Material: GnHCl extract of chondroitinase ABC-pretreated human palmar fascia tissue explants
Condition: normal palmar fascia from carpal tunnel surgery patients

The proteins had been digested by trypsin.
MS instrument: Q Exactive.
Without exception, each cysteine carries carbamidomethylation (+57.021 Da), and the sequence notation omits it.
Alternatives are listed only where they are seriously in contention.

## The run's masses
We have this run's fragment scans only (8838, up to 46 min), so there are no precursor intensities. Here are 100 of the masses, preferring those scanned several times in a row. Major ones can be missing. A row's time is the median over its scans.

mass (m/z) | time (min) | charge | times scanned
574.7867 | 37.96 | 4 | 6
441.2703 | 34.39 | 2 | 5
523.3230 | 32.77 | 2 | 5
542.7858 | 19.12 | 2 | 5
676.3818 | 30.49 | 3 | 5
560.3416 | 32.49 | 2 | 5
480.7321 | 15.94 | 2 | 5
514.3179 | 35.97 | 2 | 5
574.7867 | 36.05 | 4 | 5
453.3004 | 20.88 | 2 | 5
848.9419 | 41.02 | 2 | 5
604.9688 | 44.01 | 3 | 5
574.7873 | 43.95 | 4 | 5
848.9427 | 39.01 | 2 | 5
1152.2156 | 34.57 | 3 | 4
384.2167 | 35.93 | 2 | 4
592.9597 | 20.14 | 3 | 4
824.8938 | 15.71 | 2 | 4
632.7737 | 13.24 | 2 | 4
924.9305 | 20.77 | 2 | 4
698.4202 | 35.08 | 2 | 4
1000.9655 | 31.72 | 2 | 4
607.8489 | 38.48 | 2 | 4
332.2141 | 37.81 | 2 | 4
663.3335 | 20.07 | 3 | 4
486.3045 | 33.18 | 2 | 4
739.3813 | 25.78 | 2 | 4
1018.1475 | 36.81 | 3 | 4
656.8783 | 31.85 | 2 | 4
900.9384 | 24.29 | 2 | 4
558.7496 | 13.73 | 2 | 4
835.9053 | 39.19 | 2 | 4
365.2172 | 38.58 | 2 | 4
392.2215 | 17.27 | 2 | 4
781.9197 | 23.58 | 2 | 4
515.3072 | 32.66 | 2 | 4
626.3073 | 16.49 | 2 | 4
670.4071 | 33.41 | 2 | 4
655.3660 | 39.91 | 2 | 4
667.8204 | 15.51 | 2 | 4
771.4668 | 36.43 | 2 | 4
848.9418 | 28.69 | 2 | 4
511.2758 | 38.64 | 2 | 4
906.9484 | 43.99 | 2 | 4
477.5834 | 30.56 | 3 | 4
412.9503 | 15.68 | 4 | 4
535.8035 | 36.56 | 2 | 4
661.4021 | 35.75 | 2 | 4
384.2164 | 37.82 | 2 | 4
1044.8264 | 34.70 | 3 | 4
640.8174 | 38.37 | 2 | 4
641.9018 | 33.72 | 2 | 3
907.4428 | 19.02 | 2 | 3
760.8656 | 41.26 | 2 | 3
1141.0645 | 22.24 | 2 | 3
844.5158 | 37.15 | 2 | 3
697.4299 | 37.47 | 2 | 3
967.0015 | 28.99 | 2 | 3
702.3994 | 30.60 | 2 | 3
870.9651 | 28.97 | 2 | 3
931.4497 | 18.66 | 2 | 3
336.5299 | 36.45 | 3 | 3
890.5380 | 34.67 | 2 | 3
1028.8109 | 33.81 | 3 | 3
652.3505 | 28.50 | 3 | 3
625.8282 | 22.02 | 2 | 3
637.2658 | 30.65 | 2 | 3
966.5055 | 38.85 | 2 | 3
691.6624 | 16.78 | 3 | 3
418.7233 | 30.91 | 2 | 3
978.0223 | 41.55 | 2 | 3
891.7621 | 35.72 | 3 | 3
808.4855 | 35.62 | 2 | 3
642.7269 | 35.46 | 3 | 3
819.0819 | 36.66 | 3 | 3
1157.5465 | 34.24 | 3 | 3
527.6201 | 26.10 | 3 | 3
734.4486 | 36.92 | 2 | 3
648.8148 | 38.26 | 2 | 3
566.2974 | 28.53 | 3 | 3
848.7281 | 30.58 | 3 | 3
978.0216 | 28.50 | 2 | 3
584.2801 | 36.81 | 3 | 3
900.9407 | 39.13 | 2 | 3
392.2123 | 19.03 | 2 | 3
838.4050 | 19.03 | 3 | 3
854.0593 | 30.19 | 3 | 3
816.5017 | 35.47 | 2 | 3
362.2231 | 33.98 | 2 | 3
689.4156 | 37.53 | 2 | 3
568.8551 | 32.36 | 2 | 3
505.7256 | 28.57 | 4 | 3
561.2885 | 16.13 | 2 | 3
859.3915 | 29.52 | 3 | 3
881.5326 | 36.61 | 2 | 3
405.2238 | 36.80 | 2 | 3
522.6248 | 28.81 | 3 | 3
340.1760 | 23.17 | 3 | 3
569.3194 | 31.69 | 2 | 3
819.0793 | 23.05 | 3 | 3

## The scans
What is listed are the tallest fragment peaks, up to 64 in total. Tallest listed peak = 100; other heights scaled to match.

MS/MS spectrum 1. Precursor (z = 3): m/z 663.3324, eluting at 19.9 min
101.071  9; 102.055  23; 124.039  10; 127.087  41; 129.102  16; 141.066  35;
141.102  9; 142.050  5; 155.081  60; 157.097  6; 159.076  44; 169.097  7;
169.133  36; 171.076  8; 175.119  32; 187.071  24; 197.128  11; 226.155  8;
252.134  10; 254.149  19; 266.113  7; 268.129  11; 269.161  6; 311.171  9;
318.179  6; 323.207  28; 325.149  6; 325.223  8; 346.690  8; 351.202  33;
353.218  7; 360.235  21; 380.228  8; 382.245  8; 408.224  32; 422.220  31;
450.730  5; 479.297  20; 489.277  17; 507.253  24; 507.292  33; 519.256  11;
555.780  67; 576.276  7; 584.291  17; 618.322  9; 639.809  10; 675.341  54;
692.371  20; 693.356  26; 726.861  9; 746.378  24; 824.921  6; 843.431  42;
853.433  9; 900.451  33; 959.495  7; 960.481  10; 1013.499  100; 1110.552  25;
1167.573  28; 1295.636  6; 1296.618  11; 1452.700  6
What it could be: {"GEPGPVGVQGPP[+15.9949]GPAGEEGKR": 0.90}
Source protein: Collagen alpha-1(I) chain (COL1A1, P02452)
Labelled peaks: 101.07 is Q immonium, 102.06 is E immonium, 127.09 is internal-PG-CO, 129.10 is internal-VG-CO, 141.10 is internal-PA-CO, 155.08 is internal-PG, 157.10 is internal-VG, 159.08 is a2, 169.10 is internal-PA, 169.13 is internal-PV-CO, 171.08 is internal-P[+15.9949]G, 175.12 is y1, 187.07 is b2, 197.13 is internal-PV, 252.13 is internal-PGP, 254.15 is internal-GPV, 266.11 is b3-H2O, 268.13 is internal-GPP[+15.9949], 311.17 is internal-GPVG, 325.15 is internal-GPP[+15.9949]G, 351.20 is internal-PGPV, 353.22 is internal-PVGV, 360.24 is y3, 408.22 is internal-PGPVG, 422.22 is y8^2, 450.73 is y9^2, 489.28 is y4, 507.25 is y10^2, 507.29 is internal-PGPVGV, 519.26 is b6-H2O, 555.78 is y11^2, 576.28 is b7-H2O, 584.29 is y12^2, 618.32 is y5, 639.81 is y13-NH3^2, 675.34 is y6, 693.36 is b8, 746.38 is y7, 843.43 is y8, 900.45 is y9, 1013.50 is y10, 1110.55 is y11, 1167.57 is y12, 1295.64 is y13, 1296.62 is b15-NH3

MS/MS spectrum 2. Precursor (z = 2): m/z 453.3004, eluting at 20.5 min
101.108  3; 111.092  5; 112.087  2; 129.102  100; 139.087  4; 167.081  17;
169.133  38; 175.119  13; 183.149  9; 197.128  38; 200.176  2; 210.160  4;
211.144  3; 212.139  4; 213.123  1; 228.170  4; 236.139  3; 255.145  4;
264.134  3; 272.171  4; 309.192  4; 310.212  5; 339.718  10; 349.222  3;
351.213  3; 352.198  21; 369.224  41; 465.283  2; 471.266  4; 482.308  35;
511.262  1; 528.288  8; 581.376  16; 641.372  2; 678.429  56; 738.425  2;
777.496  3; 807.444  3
What it could be: {"KVPVIPPR": 0.99}
Source protein: Prolargin (PRELP, P51888)
Labelled peaks: 101.11 is a1, 112.09 is R-NH3 immonium, 169.13 is internal-VP-CO, 175.12 is y1, 197.13 is internal-VP, 200.18 is a2, 210.16 is b2-H2O, 211.14 is b2-NH3, 228.17 is b2, 255.15 is y2-NH3, 272.17 is y2, 310.21 is internal-PVI, 339.72 is y6^2, 351.21 is y3-H2O, 352.20 is y3-NH3, 369.22 is y3, 465.28 is y4-NH3, 482.31 is y4, 581.38 is y5, 678.43 is y6, 777.50 is y7

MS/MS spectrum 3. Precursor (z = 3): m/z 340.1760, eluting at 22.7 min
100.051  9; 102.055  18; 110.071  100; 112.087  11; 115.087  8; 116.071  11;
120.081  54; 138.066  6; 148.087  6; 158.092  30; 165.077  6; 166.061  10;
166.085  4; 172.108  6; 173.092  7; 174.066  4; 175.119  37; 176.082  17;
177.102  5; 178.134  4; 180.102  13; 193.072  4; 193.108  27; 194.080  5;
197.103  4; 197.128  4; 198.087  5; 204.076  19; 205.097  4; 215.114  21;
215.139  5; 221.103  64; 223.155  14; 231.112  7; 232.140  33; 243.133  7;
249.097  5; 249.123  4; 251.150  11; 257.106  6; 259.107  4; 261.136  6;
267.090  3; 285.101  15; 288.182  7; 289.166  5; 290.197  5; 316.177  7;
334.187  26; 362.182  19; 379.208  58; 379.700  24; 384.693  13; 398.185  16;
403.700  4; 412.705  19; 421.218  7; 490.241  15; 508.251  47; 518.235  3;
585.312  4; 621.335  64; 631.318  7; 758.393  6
What it could be: {"LM[+15.9949]HLEFGR": 0.99}
Source protein: Collagen alpha-3(VI) chain (COL6A3, P12111)
Labelled peaks: 102.06 is E immonium, 110.07 is H immonium, 112.09 is R-NH3 immonium, 120.08 is F immonium, 158.09 is y1-NH3, 175.12 is y1, 177.10 is internal-FG-CO, 197.13 is b2-CH4SO, 205.10 is internal-FG, 215.11 is y2-NH3, 215.14 is internal-LE-CO, 223.16 is internal-HL-CO, 232.14 is y2, 243.13 is internal-LE, 251.15 is internal-HL, 257.11 is internal-M[+15.9949]H-CO, 285.10 is internal-M[+15.9949]H, 334.19 is b3-CH4SO, 362.18 is y3-NH3, 379.21 is y3, 379.70 is y6^2, 398.19 is b3, 490.24 is y4-H2O, 508.25 is y4, 621.34 is y5, 758.39 is y6

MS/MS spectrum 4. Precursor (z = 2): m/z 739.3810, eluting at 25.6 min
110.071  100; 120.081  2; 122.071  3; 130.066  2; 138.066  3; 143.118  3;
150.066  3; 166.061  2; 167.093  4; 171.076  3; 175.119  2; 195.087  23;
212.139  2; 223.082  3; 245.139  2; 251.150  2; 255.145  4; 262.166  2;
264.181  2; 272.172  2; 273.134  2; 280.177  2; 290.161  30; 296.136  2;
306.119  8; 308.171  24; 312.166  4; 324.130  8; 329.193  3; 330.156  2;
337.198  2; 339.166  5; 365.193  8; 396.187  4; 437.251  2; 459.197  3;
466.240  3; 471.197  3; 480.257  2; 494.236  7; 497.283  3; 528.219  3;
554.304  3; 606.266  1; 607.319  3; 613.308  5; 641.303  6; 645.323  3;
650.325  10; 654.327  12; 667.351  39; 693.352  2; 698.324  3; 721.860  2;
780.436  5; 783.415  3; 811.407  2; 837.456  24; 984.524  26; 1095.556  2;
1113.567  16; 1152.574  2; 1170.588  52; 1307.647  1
What it could be: {"GLHGEFGLP[+15.9949]GPAGPR": 0.90}
Source protein: Collagen alpha-2(I) chain (COL1A2, P08123)
Labelled peaks: 110.07 is H immonium, 120.08 is F immonium, 143.12 is a2, 167.09 is internal-HG-CO, 171.08 is internal-P[+15.9949]G, 175.12 is y1, 195.09 is internal-HG, 251.15 is internal-LH, 255.15 is y2-NH3, 272.17 is y2, 280.18 is a3, 290.16 is b3-H2O, 306.12 is internal-HGE-H2O, 308.17 is b3, 312.17 is y3-NH3, 324.13 is internal-HGE, 329.19 is y3, 337.20 is a4, 339.17 is internal-P[+15.9949]GPA, 365.19 is b4, 396.19 is internal-P[+15.9949]GPAG, 466.24 is a5, 471.20 is internal-HGEF, 480.26 is y5-NH3, 494.24 is b5, 497.28 is y5, 554.30 is y6, 613.31 is a6, 641.30 is b6, 645.32 is y13-H2O^2, 650.33 is y7-NH3, 654.33 is y13^2, 667.35 is y7, 698.32 is b7, 780.44 is y8, 783.42 is a8, 811.41 is b8, 837.46 is y9, 984.52 is y10, 1095.56 is y11-H2O, 1113.57 is y11, 1152.57 is y12-H2O, 1170.59 is y12, 1307.65 is y13

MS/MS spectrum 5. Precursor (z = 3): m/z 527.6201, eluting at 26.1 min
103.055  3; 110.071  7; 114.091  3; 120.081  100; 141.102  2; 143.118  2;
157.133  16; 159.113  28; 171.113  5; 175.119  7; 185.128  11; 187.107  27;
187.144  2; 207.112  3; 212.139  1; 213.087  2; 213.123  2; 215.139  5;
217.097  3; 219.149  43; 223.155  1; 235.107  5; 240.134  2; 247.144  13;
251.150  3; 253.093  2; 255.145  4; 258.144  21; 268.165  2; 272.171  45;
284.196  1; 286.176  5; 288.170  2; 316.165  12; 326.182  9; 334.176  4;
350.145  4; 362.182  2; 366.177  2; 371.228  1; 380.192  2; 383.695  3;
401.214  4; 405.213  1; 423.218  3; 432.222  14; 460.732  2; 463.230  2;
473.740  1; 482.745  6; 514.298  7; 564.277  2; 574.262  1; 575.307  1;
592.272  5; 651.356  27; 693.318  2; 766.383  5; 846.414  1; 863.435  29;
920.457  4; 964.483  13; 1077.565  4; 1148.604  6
What it could be: {"VFSVAITPDHLEPR": 0.99}
Source protein: Collagen alpha-1(VI) chain (COL6A1, P12109)
Labelled peaks: 110.07 is H immonium, 120.08 is F immonium, 143.12 is internal-VA-CO, 157.13 is internal-AI-CO, 159.11 is internal-SV-CO, 171.11 is internal-VA, 175.12 is y1, 185.13 is internal-AI, 187.11 is internal-SV, 187.14 is internal-IT-CO, 207.11 is internal-FS-CO, 213.09 is internal-PD, 215.14 is internal-IT, 217.10 is internal-FS-H2O, 219.15 is a2, 223.16 is internal-HL-CO, 235.11 is internal-FS, 240.13 is internal-SVA-H2O, 247.14 is b2, 251.15 is internal-HL, 253.09 is internal-DH, 255.15 is y2-NH3, 258.14 is internal-SVA, 268.17 is internal-AIT-H2O, 272.17 is y2, 284.20 is internal-VAI, 286.18 is internal-AIT, 316.17 is b3-H2O, 326.18 is y5^2, 334.18 is b3, 350.15 is internal-PDH, 362.18 is internal-HLE-H2O, 366.18 is internal-DHL, 371.23 is internal-SVAI, 380.19 is internal-HLE, 383.70 is y6^2, 401.21 is y3, 405.21 is internal-FSVA, 423.22 is y7-H2O^2, 432.22 is y7^2, 463.23 is internal-PDHL, 473.74 is y8-H2O^2, 482.75 is y8^2, 514.30 is y4, 592.27 is internal-PDHLE, 651.36 is y5, 766.38 is y6, 846.41 is y7-NH3, 863.44 is y7, 964.48 is y8, 1077.57 is y9, 1148.60 is y10

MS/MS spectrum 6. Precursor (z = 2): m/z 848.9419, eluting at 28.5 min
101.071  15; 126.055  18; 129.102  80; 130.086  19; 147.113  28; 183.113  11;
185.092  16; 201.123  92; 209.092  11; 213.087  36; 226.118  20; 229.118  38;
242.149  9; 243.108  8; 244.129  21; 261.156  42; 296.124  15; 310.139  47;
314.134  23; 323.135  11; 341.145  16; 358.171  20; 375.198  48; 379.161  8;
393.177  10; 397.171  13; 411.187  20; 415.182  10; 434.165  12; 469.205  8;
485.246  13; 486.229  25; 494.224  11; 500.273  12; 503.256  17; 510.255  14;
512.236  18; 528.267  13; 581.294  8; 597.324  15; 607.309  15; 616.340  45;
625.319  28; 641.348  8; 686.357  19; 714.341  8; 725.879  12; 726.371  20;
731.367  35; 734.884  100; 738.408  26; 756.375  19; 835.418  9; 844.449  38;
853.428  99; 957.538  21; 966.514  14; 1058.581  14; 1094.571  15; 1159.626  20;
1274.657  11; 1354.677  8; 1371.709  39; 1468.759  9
What it could be: {"DLPPDTTLLDLQNNK": 0.99}
Source protein: Decorin (DCN, P07585)
Labelled peaks: 101.07 is Q immonium, 129.10 is y1-H2O, 130.09 is y1-NH3, 147.11 is y1, 185.09 is internal-PD-CO, 201.12 is a2, 213.09 is internal-PD, 229.12 is b2, 242.15 is internal-LQ, 243.11 is internal-QN, 244.13 is y2-NH3, 261.16 is y2, 296.12 is internal-PDT-H2O, 310.14 is internal-PPD, 314.13 is internal-PDT, 358.17 is y3-NH3, 375.20 is y3, 411.19 is internal-PPDT, 415.18 is internal-PDTT, 485.25 is y4-H2O, 486.23 is y4-NH3, 503.26 is y4, 512.24 is internal-PPDTT, 528.27 is internal-PDTTL, 616.34 is y5, 625.32 is internal-PPDTTL, 641.35 is internal-PDTTLL, 686.36 is y12^2, 714.34 is y6-NH3, 725.88 is y13-H2O^2, 726.37 is y13-NH3^2, 731.37 is y6, 734.88 is y13^2, 835.42 is b8-H2O, 844.45 is y7, 853.43 is b8, 957.54 is y8, 966.51 is b9, 1058.58 is y9, 1159.63 is y10, 1274.66 is y11, 1354.68 is y12-NH3, 1371.71 is y12, 1468.76 is y13

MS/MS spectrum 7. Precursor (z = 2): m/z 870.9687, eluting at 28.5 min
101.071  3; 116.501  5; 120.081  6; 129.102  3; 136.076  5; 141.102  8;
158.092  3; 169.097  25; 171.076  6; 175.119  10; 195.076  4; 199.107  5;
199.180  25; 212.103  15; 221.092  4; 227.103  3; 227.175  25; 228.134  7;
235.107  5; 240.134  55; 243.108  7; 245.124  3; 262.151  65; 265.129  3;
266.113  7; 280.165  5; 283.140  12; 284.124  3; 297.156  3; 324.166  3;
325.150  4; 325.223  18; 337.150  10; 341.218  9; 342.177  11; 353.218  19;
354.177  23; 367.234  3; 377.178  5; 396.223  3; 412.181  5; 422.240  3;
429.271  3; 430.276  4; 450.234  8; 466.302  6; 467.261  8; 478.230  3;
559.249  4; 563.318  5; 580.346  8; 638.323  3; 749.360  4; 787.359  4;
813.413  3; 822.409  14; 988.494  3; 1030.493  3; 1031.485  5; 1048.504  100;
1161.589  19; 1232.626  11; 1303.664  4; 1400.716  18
What it could be: {"ILNPAAIPEGQFIDSR": 0.99}
Source protein: Myosin-7 (MYH7, P12883)
Labelled peaks: 101.07 is Q immonium, 120.08 is F immonium, 141.10 is internal-PA-CO, 158.09 is y1-NH3, 169.10 is internal-PA, 175.12 is y1, 199.11 is internal-PE-CO, 199.18 is a2, 212.10 is internal-NP, 227.10 is internal-PE, 227.18 is b2, 228.13 is internal-LN, 240.13 is internal-PAA, 245.12 is y2-NH3, 262.15 is y2, 266.11 is internal-PEG-H2O, 283.14 is internal-NPA, 284.12 is internal-PEG, 341.22 is b3, 353.22 is internal-PAAI, 354.18 is internal-NPAA, 377.18 is y3, 396.22 is internal-LNPA, 412.18 is internal-PEGQ, 559.25 is internal-PEGQF, 563.32 is b6-NH3, 580.35 is b6, 822.41 is y7, 1030.49 is y9-H2O, 1031.49 is y9-NH3, 1048.50 is y9, 1161.59 is y10, 1232.63 is y11, 1303.66 is y12, 1400.72 is y13

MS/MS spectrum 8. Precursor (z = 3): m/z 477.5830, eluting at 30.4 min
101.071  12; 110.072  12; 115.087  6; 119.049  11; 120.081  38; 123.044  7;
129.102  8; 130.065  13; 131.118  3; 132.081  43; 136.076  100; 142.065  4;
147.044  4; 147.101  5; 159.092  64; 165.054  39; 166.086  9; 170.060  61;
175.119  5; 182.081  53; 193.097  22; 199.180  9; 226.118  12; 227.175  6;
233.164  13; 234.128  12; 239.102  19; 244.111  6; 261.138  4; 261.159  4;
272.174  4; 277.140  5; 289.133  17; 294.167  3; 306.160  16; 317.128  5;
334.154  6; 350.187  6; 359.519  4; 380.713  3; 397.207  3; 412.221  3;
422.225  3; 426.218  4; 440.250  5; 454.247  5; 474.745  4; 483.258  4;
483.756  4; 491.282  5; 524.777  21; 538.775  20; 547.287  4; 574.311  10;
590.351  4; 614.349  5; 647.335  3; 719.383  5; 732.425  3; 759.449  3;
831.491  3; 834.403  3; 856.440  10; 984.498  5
What it could be: {"WFLQHRPQVGY": 0.99}
Source protein: Cartilage oligomeric matrix protein (COMP, P49747) (or a close relative)
Labelled peaks: 101.07 is Q immonium, 110.07 is H immonium, 120.08 is F immonium, 136.08 is Y immonium, 159.09 is W immonium, 182.08 is y1, 226.12 is internal-PQ, 233.16 is internal-FL-CO, 239.10 is y2, 261.16 is internal-FL, 294.17 is internal-HR, 306.16 is a2, 334.15 is b2, 422.23 is internal-QHR, 426.22 is b6-NH3^2, 474.75 is b7-NH3^2, 483.26 is b7^2, 483.76 is b7^2 isotope, 538.78 is b8-NH3^2, 547.29 is b8^2, 719.38 is y6, 856.44 is y7, 984.50 is y8

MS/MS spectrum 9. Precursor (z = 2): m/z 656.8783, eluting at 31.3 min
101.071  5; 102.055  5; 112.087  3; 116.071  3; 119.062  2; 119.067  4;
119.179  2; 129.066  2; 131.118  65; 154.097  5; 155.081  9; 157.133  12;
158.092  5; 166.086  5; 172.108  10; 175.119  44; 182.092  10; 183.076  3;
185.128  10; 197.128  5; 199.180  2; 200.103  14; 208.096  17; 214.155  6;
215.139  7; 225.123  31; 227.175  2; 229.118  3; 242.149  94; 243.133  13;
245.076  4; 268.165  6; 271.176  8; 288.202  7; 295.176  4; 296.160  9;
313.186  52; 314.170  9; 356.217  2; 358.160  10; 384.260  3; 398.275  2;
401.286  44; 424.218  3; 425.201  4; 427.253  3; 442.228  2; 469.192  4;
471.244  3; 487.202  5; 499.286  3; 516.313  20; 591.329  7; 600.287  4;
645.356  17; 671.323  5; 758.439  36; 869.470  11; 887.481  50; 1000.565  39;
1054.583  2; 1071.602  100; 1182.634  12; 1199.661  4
What it could be: {"IQAIELEDLLR": 0.99}
Source protein: Biglycan (BGN, P21810)
Labelled peaks: 101.07 is Q immonium, 102.06 is E immonium, 112.09 is R-NH3 immonium, 157.13 is internal-AI-CO, 158.09 is y1-NH3, 172.11 is internal-QA-CO, 175.12 is y1, 185.13 is internal-AI, 199.18 is internal-LL-CO, 200.10 is internal-QA, 214.16 is a2, 215.14 is internal-IE-CO, 225.12 is b2-NH3, 227.18 is internal-LL, 229.12 is internal-DL, 242.15 is b2, 243.13 is internal-IE, 245.08 is internal-ED, 271.18 is y2-NH3, 288.20 is y2, 295.18 is b3-H2O, 296.16 is b3-NH3, 313.19 is b3, 314.17 is internal-AIE, 356.22 is internal-IEL, 358.16 is internal-LED, 384.26 is y3-NH3, 401.29 is y3, 427.25 is internal-AIEL, 442.23 is internal-QAIE, 471.24 is internal-LEDL, 487.20 is internal-ELED, 499.29 is y4-NH3, 516.31 is y4, 591.33 is y10-H2O^2, 645.36 is y5, 758.44 is y6, 869.47 is y7-H2O, 887.48 is y7, 1000.57 is y8, 1054.58 is y9-NH3, 1071.60 is y9, 1182.63 is y10-NH3, 1199.66 is y10

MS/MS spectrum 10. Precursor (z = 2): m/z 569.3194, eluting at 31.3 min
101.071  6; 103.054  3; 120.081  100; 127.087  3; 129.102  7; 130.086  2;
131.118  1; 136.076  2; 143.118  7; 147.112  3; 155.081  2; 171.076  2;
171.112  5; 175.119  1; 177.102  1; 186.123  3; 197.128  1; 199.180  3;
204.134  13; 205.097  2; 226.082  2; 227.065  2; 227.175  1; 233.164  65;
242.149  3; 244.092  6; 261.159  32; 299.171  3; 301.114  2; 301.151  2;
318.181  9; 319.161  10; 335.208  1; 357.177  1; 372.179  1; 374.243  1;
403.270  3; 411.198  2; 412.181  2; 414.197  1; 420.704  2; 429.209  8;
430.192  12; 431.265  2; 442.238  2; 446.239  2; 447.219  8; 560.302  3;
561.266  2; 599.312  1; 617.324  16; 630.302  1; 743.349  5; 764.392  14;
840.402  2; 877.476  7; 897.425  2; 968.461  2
What it could be: {"FLLFGIQDGK": 0.99}
Source protein: Tenascin-X (TNXB, P22105)
Labelled peaks: 101.07 is Q immonium, 120.08 is F immonium, 129.10 is y1-H2O, 130.09 is y1-NH3, 143.12 is internal-GI-CO, 147.11 is y1, 171.11 is internal-GI, 177.10 is internal-FG-CO, 186.12 is y2-H2O, 199.18 is internal-LL-CO, 204.13 is y2, 205.10 is internal-FG, 227.18 is internal-LL, 233.16 is a2, 242.15 is internal-IQ, 244.09 is internal-QD, 261.16 is b2, 299.17 is internal-GIQ, 301.11 is internal-QDG, 301.15 is y3-H2O, 318.18 is internal-LFG, 319.16 is y3, 357.18 is internal-IQD, 374.24 is b3, 414.20 is internal-GIQD, 429.21 is y4-H2O, 430.19 is y4-NH3, 431.27 is internal-LLFG, 446.24 is internal-FGIQ, 447.22 is y4, 560.30 is y5, 599.31 is y6-H2O, 617.32 is y6, 764.39 is y7, 877.48 is y8

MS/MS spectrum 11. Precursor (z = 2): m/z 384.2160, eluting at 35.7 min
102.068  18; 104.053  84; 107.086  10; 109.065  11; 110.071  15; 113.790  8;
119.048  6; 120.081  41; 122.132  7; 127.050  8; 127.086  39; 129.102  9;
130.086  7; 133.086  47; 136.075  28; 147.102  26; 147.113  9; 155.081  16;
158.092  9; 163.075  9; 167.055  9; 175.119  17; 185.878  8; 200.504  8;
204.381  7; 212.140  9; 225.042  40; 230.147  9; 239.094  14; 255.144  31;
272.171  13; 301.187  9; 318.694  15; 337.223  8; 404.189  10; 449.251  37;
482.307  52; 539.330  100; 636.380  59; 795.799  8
What it could be: {"MPGPLPR": 0.98}
Source protein: Fibromodulin (FMOD, Q06828)
Labelled peaks: 104.05 is M immonium, 127.09 is internal-PG-CO, 155.08 is internal-PG, 158.09 is y1-NH3, 175.12 is y1, 255.14 is y2-NH3, 272.17 is y2, 318.69 is y6^2, 482.31 is y4, 539.33 is y5, 636.38 is y6

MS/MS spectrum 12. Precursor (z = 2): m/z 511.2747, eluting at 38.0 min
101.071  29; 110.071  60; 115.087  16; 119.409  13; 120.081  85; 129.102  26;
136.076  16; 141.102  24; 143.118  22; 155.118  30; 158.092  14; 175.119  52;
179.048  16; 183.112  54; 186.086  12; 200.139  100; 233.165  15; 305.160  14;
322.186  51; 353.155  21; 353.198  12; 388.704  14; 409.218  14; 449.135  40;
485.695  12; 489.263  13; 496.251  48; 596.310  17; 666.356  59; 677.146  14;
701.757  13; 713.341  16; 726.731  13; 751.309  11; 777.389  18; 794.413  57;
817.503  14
What it could be: {"NLQGISSFR": 0.99}
Source protein: Collagen alpha-2(VI) chain (COL6A2, P12110)
Labelled peaks: 101.07 is Q immonium, 120.08 is F immonium, 158.09 is y1-NH3, 175.12 is y1, 186.09 is internal-QG, 200.14 is a2, 305.16 is y2-NH3, 322.19 is y2, 388.70 is y7-H2O^2, 409.22 is y3, 496.25 is y4, 666.36 is y6, 777.39 is y7-NH3, 794.41 is y7

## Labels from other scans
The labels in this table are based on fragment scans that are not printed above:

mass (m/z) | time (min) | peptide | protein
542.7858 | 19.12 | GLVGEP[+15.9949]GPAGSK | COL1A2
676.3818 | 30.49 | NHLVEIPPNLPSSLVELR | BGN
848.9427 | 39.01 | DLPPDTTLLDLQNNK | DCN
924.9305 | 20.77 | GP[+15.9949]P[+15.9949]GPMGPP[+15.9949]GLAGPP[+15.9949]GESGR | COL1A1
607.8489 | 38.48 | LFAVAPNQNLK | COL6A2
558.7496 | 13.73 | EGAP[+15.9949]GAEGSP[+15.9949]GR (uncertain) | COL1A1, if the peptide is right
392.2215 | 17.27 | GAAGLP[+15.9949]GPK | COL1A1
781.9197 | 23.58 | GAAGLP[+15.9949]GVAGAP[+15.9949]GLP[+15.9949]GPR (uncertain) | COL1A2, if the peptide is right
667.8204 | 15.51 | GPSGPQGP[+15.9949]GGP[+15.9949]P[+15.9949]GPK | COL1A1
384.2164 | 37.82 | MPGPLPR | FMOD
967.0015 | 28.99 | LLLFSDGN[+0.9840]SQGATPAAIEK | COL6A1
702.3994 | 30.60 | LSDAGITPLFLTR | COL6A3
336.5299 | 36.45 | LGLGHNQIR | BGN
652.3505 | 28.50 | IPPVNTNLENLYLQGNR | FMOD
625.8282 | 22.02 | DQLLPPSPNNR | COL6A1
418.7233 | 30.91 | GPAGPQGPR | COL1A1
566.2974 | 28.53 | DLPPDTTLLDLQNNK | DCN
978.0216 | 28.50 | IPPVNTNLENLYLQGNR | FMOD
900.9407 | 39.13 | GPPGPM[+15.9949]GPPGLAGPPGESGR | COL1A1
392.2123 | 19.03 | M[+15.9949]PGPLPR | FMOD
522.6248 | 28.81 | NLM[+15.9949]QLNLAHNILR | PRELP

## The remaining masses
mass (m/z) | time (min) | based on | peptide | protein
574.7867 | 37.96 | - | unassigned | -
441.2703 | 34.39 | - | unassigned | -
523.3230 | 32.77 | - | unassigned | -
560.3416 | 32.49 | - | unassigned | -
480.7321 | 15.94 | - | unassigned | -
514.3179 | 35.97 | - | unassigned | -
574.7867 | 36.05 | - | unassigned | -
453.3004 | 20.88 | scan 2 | KVPVIPPR | PRELP
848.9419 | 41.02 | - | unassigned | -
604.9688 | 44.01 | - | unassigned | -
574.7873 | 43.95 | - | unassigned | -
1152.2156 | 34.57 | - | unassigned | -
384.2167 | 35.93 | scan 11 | MPGPLPR | FMOD
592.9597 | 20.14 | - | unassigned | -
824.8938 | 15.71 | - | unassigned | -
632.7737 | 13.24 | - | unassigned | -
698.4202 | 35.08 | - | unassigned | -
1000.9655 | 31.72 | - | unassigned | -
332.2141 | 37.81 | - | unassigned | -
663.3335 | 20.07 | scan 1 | GEPGPVGVQGPP[+15.9949]GPAGEEGKR | COL1A1
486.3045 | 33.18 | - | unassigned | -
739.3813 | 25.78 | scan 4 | GLHGEFGLP[+15.9949]GPAGPR | COL1A2
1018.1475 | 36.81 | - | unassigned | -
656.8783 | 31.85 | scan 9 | IQAIELEDLLR | BGN
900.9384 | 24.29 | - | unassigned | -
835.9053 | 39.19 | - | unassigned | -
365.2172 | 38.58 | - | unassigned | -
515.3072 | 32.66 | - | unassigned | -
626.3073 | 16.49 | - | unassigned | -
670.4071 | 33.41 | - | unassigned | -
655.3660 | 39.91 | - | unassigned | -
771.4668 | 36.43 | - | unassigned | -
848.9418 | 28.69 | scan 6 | DLPPDTTLLDLQNNK | DCN
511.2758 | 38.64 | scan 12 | NLQGISSFR | COL6A2
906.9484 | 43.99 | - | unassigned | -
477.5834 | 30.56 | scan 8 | WFLQHRPQVGY | COMP (or a close relative)
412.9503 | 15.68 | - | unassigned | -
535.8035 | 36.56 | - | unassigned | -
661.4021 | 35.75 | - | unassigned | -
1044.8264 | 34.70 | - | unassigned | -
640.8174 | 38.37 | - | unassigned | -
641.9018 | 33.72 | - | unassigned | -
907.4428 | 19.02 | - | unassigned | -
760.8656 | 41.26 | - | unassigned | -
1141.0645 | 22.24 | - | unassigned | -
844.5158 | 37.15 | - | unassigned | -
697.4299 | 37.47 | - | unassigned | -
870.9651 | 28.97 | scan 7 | ILNPAAIPEGQFIDSR | MYH7
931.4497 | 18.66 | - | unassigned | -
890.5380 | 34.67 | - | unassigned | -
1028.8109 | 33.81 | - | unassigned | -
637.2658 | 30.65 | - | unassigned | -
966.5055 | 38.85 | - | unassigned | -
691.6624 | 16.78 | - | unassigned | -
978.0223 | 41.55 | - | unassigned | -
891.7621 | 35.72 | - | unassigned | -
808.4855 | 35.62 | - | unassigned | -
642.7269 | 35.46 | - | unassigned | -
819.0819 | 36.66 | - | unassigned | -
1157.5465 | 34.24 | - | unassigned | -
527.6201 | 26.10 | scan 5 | VFSVAITPDHLEPR | COL6A1
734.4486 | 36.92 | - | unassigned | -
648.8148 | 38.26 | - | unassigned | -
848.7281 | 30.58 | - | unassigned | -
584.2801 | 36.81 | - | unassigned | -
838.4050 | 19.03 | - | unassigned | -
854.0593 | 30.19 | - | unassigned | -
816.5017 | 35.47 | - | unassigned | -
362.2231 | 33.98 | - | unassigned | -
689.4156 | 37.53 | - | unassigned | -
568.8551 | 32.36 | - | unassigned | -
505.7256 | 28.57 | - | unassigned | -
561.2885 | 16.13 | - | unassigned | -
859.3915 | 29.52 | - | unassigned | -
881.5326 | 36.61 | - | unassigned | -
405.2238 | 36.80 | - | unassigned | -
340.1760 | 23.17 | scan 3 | LM[+15.9949]HLEFGR | COL6A3
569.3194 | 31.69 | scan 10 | FLLFGIQDGK | TNXB
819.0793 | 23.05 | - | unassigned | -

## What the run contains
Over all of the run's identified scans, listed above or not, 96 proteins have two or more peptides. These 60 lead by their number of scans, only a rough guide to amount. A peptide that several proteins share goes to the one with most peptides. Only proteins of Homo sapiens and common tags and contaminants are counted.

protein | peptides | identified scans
Collagen alpha-2(I) chain (COL1A2, P08123) | 63 | 685
Collagen alpha-1(I) chain (COL1A1, P02452) | 63 | 682
Collagen alpha-3(VI) chain (COL6A3, P12111) | 103 | 169
Collagen alpha-1(III) chain (COL3A1, P02461) | 43 | 141
Prolargin (PRELP, P51888) | 25 | 127
Collagen alpha-1(XII) chain (COL12A1, Q99715) | 75 | 96
Tenascin-X (TNXB, P22105) | 80 | 92
Fibrillin-1 (FBN1, P35555) | 63 | 92
Decorin (DCN, P07585) | 25 | 82
Collagen alpha-1(VI) chain (COL6A1, P12109) | 33 | 75
Collagen alpha-2(VI) chain (COL6A2, P12110) | 30 | 75
Fibronectin (FN1, P02751) | 56 | 70
Biglycan (BGN, P21810) | 17 | 67
Fibromodulin (FMOD, Q06828) | 14 | 51
Cartilage oligomeric matrix protein (COMP, P49747) | 30 | 48
Tenascin (TNC, P24821) | 27 | 32
Cartilage intermediate layer protein 1 (CILP, O75339) | 17 | 30
Myosin-7 (MYH7, P12883) | 28 | 28
Vimentin (VIM, P08670) | 23 | 28
Lumican (LUM, P51884) | 13 | 26
Transforming growth factor-beta-induced protein ig-h3 (TGFBI, Q15582) | 19 | 25
Albumin (ALB, P02768) | 19 | 20
Myocilin (MYOC, Q99972) | 17 | 19
Thrombospondin-4 (THBS4, P35443) | 15 | 18
Cartilage intermediate layer protein 2 (CILP2, Q8IUL8) | 14 | 18
Annexin A2 (ANXA2, P07355) | 15 | 17
Keratin, type II cytoskeletal 1 (KRT1, P04264), a common contaminant | 15 | 17
Actin, cytoplasmic 2 (ACTG1, P63261) | 13 | 17
Collagen alpha-2(V) chain (COL5A2, P05997) | 13 | 17
Keratin, type I cytoskeletal 10 (KRT10, P13645), a common contaminant | 14 | 15
Asporin (ASPN, Q9BXN1) | 11 | 15
Basement membrane-specific heparan sulfate proteoglycan core protein (HSPG2, P98160) | 14 | 14
Enolase 1 (ENO1, P00924, Saccharomyces cerevisiae), a common contaminant | 12 | 14
Clusterin (CLU, P10909) | 11 | 13
Collagen alpha-1(V) chain (COL5A1, P20908) | 9 | 13
Vitronectin (VTN, P04004) | 10 | 12
Mimecan (OGN, P20774) | 8 | 11
Keratin, type I cytoskeletal 9 (KRT9, P35527), a common contaminant | 7 | 10
Histone H4 (H4C1, P62805) | 5 | 10
Histone H2B type 1-D (H2BC5, P58876) (or a close relative) | 4 | 10
Trypsin (P00761, Sus scrofa), a common contaminant | 4 | 10
Lactadherin (MFGE8, Q08431) | 8 | 8
Serum amyloid P-component (APCS, P02743) | 7 | 8
Hemoglobin subunit beta (HBB, P68871) | 7 | 8
Protein AMBP (AMBP, P02760) | 4 | 7
Gelsolin (GSN, P06396) | 6 | 6
Tenomodulin (TNMD, Q9H2S6) | 5 | 6
Glyceraldehyde-3-phosphate dehydrogenase (GAPDH, P04406) | 5 | 5
Keratin, type II cytoskeletal 6A (KRT6A, P02538), a common contaminant | 5 | 5
Immunoglobulin gamma-1 heavy chain (P0DOX5) (or a close relative) | 5 | 5
Keratin, type I cytoskeletal 16 (KRT16, P08779), a common contaminant | 5 | 5
Prelamin-A/C (LMNA, P02545) | 5 | 5
Keratin, type II cytoskeletal 2 epidermal (KRT2, P35908), a common contaminant | 5 | 5
Histone H3.3 (H3-3A, P84243) (or a close relative) | 4 | 5
Phospholipase A2, membrane associated (PLA2G2A, P14555) | 4 | 5
Immunoglobulin kappa constant (IGKC, P01834) (or a close relative) | 4 | 5
Galectin-1 (LGALS1, P09382) | 4 | 5
Histone H2A type 1-A (H2AC1, Q96QV6) (or a close relative) | 3 | 5
Collagen alpha-2(IV) chain (COL4A2, P08572) | 4 | 4
Elongation factor 1-alpha 1 (EEF1A1, P68104) (or a close relative) | 4 | 4